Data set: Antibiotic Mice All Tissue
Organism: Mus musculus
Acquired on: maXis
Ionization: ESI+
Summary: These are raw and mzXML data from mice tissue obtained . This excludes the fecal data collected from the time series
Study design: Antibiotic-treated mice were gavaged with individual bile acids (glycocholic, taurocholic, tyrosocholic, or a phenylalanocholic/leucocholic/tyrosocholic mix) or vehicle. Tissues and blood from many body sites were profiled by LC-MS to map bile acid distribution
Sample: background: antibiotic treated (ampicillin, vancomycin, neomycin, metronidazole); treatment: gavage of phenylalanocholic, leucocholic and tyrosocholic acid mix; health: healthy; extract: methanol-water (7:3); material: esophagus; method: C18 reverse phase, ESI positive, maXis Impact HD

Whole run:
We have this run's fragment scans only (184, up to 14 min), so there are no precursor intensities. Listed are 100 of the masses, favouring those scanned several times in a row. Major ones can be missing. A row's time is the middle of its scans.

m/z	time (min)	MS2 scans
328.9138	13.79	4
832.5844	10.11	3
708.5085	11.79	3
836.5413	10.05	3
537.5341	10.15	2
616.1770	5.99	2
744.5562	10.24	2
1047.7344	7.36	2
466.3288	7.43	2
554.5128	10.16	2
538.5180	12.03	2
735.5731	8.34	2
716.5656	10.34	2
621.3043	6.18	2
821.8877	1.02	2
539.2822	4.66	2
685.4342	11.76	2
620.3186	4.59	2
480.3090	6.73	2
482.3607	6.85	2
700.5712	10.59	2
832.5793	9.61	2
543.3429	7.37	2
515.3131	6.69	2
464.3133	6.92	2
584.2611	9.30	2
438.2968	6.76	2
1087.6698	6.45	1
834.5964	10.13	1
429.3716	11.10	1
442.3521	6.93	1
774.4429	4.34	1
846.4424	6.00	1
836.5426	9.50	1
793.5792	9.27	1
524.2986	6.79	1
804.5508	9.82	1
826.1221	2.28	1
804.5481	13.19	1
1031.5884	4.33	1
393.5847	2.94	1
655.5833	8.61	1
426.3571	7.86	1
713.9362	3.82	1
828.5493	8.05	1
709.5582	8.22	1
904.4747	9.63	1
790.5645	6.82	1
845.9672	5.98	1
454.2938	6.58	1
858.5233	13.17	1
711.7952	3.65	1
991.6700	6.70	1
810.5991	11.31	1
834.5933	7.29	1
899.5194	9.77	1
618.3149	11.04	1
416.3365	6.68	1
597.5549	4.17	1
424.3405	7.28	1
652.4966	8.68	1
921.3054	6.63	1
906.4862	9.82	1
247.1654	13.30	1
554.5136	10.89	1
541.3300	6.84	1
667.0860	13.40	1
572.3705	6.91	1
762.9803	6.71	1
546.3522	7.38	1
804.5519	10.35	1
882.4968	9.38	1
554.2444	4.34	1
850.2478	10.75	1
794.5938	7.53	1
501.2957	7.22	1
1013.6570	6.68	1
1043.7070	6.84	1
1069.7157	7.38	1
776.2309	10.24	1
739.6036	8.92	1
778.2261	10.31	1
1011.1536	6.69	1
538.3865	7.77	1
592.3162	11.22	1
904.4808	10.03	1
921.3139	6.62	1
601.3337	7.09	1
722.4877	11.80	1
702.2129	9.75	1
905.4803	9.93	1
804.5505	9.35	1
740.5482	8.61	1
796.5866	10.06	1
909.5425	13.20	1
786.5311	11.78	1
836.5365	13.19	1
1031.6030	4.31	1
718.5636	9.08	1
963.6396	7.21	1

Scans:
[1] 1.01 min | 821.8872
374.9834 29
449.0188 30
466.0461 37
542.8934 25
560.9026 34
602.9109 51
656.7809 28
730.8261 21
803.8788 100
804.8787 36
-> Formula C19H26I3N3O9, ion [M+H]+. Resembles Iohexol (CC(=O)N(CC(O)CO)c1c(I)c(C(=O)NCC(O)CO)c(I)c(C(=O)NCC(O)CO)c1I) but not peak for peak; possibly an isomer. (Benzene and substituted derivatives)

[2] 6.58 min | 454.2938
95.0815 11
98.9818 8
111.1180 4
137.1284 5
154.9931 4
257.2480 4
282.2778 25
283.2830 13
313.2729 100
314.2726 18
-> Level 3: LPE 16:0 | C21H44NO7P | [M+H]+.
Annotated peaks: 257.2480 C16H33O2+ loss of C5H12NO5P; 282.2778 C18H36NO+ loss of C3H9O6P; 313.2729 C19H37O3+ loss of C2H8NO4P

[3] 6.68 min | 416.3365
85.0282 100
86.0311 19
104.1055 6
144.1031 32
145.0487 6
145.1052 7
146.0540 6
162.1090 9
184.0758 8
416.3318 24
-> Lipid: CAR 16:0;O (C23H45NO5, [M+H]+).
Annotated peaks: 85.0282 C4H5O2+; 145.0487 C6H9O4+; 416.3318 C23H46NO5+ precursor

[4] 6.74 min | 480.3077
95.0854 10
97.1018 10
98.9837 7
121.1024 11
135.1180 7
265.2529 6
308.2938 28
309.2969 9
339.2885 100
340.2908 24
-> Lipid: LPE 18:1 (C23H46NO7P, [M+H]+).
Annotated peaks: 95.0854 C7H11+; 97.1018 C7H13+; 98.9837 H4O4P+; 265.2529 C18H33O+; 308.2938 C20H38NO+ loss of C3H9O6P; 339.2885 C21H39O3+ loss of C2H8NO4P

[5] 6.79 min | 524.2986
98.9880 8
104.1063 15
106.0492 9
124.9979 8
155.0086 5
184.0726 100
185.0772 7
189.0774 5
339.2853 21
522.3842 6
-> A weak lead: LPS 18:1, C24H46NO9P, [M+H]+.
Annotated peaks: 104.1063 C5H14NO+; 106.0492 C3H8NO3+

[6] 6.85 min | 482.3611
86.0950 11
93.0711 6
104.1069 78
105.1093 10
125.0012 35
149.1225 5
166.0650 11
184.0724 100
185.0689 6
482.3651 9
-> [M+H]+ of LPC O-16:0, C24H52NO6P; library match, given at the level the spectrum supports. (ether lysophosphatidylcholine).
Annotated peaks: 86.0950 C5H12N+; 104.1069 C5H14NO+; 482.3651 C24H53NO6P+ precursor

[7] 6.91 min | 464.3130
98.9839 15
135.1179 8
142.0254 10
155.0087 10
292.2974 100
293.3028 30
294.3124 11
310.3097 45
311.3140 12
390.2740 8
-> Likely the lipid LPE O-18:2 (C23H46NO6P, [M+H]+). A better scan would help confirm this.
Annotated peaks: 98.9839 H4O4P+; 142.0254 C2H9NO4P+; 292.2974 C20H38N+ loss of C3H9O6P; 310.3097 C20H40NO+ loss of C3H7O5P; 390.2740 C20H41NO4P+ loss of C3H6O2

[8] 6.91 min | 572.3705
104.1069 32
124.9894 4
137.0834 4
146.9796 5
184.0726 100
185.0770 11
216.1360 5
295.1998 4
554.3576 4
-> A weak lead: LPC 22:4, C30H54NO7P, [M+H]+.
Annotated peaks: 104.1069 C5H14NO+

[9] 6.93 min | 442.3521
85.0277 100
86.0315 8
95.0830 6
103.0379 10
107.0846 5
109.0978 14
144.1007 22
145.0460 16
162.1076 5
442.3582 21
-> CAR 18:1;O, C25H47NO5, [M+H]+; acylcarnitine by its class-specific fragments.
Annotated peaks: 85.0277 C4H5O2+; 103.0379 C4H7O3+; 107.0846 C8H11+; 144.1007 C7H14NO2+

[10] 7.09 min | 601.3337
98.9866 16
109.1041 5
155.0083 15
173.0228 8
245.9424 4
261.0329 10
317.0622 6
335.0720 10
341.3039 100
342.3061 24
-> Likely the lipid LPI 18:0 (C27H53O12P, [M+H]+).
Annotated peaks: 317.0622 C9H18O10P+; 335.0720 C9H20O11P+; 341.3039 C21H41O3+

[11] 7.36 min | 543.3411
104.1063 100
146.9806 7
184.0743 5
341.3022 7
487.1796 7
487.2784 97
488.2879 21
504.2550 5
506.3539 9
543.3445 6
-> A weak lead: LPS 18:0, C24H48NO9P, [M+NH4]+. Another ion of the same compound would help confirm this.
Annotated peaks: 104.1063 C5H14NO+; 341.3022 C21H41O3+; 487.2784 C20H44N2O9P+ loss of C4H8; 543.3445 C24H52N2O9P+ precursor

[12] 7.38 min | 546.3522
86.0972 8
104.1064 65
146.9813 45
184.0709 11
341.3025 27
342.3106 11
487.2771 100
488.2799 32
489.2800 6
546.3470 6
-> Tentative: LPC 18:0 (C26H54NO7P, [M+Na]+). (lysophosphatidylcholine).
Annotated peaks: 86.0972 C5H12N+; 104.1064 C5H14NO+; 146.9813 C2H5NaO4P+; 341.3025 C21H41O3+; 487.2771 C23H45NaO7P+ loss of C3H9N; 546.3470 C26H54NNaO7P+ precursor

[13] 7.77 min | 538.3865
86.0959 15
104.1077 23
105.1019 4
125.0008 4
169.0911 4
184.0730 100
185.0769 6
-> Level 3: LPC 19:0 | C27H56NO7P | [M+H]+.
Annotated peaks: 86.0959 C5H12N+; 104.1077 C5H14NO+; 125.0008 C2H6O4P+

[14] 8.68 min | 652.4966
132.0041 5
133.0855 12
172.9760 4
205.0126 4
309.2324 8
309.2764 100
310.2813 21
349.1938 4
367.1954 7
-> [M+NH4]+ of C34H66O10; a weak lead is CCCCCCCCC=CCCCCCCCC(=O)OCCOCCOCCOCCOCCOCCOCCOCCO or something close to it. Likely class: Fatty Acyls.
Annotated peaks: 309.2764 C20H37O2+; 367.1954 C16H31O9+

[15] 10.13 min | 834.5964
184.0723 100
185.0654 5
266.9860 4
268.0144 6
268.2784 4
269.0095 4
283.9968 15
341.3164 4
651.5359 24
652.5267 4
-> [M+H]+ of PC 40:6, C48H84NO8P (rule-based lipid annotation).
Annotated peaks: 283.9968 C10H7NO7P+

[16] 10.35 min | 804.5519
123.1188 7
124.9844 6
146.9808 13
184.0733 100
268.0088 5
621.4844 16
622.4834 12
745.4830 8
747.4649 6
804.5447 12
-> Likely the lipid PC 38:7 (C46H78NO8P, [M+H]+).
Annotated peaks: 745.4830 C43H70O8P+ loss of C3H9N; 804.5447 C46H79NO8P+ precursor

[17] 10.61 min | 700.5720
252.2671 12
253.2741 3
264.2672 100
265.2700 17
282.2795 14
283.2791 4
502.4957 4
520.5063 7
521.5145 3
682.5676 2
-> Level 3: HexCer 18:1;O2/16:0 | C40H77NO8 | [M+H]+. Double-bond positions are not determined.
Annotated peaks: 252.2671 C17H34N+; 264.2672 C18H34N+; 282.2795 C18H36NO+; 502.4957 C34H64NO+ loss of C6H14O7; 520.5063 C34H66NO2+ loss of C6H12O6

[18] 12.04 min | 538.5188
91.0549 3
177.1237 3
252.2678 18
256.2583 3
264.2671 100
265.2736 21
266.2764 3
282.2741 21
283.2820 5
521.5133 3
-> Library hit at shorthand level: Cer 18:1;O2/16:0 | C34H67NO3 | [M+H]+. (ceramide).
Annotated peaks: 252.2678 C17H34N+; 264.2671 C18H34N+

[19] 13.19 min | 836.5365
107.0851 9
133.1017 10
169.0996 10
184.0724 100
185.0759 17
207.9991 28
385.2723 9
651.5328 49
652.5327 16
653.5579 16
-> Likely the lipid PS 40:6 (C46H78NO10P, [M+H]+).
Annotated peaks: 107.0851 C8H11+; 133.1017 C10H13+; 207.9991 C5H7NO6P+

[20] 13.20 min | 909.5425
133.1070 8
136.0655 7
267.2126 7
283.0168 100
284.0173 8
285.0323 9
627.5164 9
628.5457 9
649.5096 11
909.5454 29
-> Likely the lipid PI 38:4 (C47H83O13P, [M+Na]+).

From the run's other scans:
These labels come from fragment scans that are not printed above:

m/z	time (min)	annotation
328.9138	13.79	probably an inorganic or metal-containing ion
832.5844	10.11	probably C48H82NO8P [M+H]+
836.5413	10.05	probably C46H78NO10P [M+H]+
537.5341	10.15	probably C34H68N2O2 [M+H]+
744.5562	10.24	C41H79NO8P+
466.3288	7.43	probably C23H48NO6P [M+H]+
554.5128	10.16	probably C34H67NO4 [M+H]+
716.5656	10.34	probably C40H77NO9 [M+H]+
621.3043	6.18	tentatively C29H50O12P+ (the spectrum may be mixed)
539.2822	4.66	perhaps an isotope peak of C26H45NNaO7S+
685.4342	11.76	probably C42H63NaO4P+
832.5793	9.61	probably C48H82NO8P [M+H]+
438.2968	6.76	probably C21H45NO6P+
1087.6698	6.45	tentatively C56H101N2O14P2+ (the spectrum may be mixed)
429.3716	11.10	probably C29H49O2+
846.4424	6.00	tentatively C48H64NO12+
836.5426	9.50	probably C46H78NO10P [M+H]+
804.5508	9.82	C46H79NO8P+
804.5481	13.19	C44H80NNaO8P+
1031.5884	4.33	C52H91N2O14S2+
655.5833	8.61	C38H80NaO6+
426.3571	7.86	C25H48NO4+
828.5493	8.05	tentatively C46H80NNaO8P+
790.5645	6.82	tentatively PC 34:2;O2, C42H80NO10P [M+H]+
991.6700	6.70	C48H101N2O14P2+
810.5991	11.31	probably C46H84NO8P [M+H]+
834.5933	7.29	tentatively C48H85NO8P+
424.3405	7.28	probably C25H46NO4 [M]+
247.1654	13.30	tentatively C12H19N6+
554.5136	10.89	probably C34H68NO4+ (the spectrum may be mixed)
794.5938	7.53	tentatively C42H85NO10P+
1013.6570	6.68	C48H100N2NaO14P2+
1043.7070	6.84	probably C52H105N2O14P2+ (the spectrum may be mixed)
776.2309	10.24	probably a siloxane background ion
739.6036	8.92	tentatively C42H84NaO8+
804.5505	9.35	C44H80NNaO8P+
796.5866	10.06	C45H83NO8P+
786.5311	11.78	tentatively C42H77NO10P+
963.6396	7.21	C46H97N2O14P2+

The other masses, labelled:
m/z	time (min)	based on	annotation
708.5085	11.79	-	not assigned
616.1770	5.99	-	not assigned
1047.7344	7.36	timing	probably [2M+H]+ of the molecule that gives 546.3522 (tentatively LPC 18:0 or an isomer)
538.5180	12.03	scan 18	putatively Cer 18:1;O2/16:0, C34H67NO3 [M+H]+
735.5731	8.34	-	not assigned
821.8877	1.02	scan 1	tentatively Iohexol or an isomer, C19H26I3N3O9 [M+H]+
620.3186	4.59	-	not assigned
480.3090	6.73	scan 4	LPE 18:1, C23H46NO7P [M+H]+
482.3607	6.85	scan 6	putatively LPC O-16:0, C24H52NO6P [M+H]+
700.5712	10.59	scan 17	HexCer 18:1;O2/16:0, C40H77NO8 [M+H]+
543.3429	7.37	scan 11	tentatively LPS 18:0, C24H48NO9P [M+NH4]+
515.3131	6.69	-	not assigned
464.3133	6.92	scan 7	likely LPE O-18:2, C23H46NO6P [M+H]+
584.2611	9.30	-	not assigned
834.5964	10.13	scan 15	PC 40:6, C48H84NO8P [M+H]+
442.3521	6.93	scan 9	CAR 18:1;O, C25H47NO5 [M+H]+
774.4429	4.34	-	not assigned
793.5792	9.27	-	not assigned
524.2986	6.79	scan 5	tentatively LPS 18:1, C24H46NO9P [M+H]+
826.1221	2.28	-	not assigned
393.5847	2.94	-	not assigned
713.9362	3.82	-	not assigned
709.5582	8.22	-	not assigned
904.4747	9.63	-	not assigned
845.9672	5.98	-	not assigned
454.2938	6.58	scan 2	LPE 16:0, C21H44NO7P [M+H]+
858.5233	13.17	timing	probably [M+Na]+ of the molecule that gives 836.5365 (likely PS 40:6)
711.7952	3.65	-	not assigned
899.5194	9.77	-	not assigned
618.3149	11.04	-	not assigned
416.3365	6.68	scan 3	CAR 16:0;O, C23H45NO5 [M+H]+
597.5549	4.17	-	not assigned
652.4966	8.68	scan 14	tentatively CCCCCCCCC=CCCCCCCCC(=O)OCCOCCOCCOCCOCCOCCOCCOCCO or an isomer, C34H66O10 [M+NH4]+, usually a lab contaminant
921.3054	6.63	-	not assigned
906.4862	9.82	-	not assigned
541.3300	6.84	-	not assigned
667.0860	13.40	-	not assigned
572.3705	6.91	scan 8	tentatively LPC 22:4, C30H54NO7P [M+H]+
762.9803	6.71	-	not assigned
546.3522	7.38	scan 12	tentatively LPC 18:0 or an isomer, C26H54NO7P [M+Na]+
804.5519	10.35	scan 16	likely PC 38:7, C46H78NO8P [M+H]+
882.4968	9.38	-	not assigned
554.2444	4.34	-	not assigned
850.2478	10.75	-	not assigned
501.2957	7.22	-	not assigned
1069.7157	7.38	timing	probably [2M+Na]+ of the molecule that gives 546.3522 (tentatively LPC 18:0 or an isomer)
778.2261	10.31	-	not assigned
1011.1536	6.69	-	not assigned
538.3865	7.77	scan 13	LPC 19:0, C27H56NO7P [M+H]+
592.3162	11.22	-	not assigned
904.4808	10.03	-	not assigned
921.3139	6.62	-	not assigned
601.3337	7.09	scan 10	likely LPI 18:0, C27H53O12P [M+H]+
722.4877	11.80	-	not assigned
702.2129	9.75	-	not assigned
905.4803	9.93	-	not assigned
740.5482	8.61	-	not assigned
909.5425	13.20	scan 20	likely PI 38:4, C47H83O13P [M+Na]+
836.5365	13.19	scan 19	likely PS 40:6, C46H78NO10P [M+H]+
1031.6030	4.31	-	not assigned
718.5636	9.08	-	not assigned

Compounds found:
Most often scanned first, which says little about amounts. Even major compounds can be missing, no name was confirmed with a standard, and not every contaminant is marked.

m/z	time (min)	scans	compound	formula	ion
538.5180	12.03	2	putatively Cer 18:1;O2/16:0	C34H67NO3	[M+H]+
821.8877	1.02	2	tentatively Iohexol or an isomer	C19H26I3N3O9	[M+H]+
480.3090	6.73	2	LPE 18:1	C23H46NO7P	[M+H]+
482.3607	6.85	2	putatively LPC O-16:0	C24H52NO6P	[M+H]+
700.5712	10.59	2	HexCer 18:1;O2/16:0	C40H77NO8	[M+H]+
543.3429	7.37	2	tentatively LPS 18:0	C24H48NO9P	[M+NH4]+
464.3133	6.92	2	likely LPE O-18:2	C23H46NO6P	[M+H]+
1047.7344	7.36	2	tentatively LPC 18:0 or an isomer	C26H54NO7P	probably [2M+H]+
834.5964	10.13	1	PC 40:6	C48H84NO8P	[M+H]+
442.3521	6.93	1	CAR 18:1;O	C25H47NO5	[M+H]+
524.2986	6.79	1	tentatively LPS 18:1	C24H46NO9P	[M+H]+
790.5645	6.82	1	tentatively PC 34:2;O2	C42H80NO10P	[M+H]+
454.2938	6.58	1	LPE 16:0	C21H44NO7P	[M+H]+
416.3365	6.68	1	CAR 16:0;O	C23H45NO5	[M+H]+
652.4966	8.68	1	tentatively CCCCCCCCC=CCCCCCCCC(=O)OCCOCCOCCOCCOCCOCCOCCOCCO or an isomer, usually a lab contaminant	C34H66O10	[M+NH4]+
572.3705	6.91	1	tentatively LPC 22:4	C30H54NO7P	[M+H]+
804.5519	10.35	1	likely PC 38:7	C46H78NO8P	[M+H]+
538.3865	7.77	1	LPC 19:0	C27H56NO7P	[M+H]+
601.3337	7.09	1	likely LPI 18:0	C27H53O12P	[M+H]+
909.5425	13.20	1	likely PI 38:4	C47H83O13P	[M+Na]+
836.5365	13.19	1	likely PS 40:6	C46H78NO10P	[M+H]+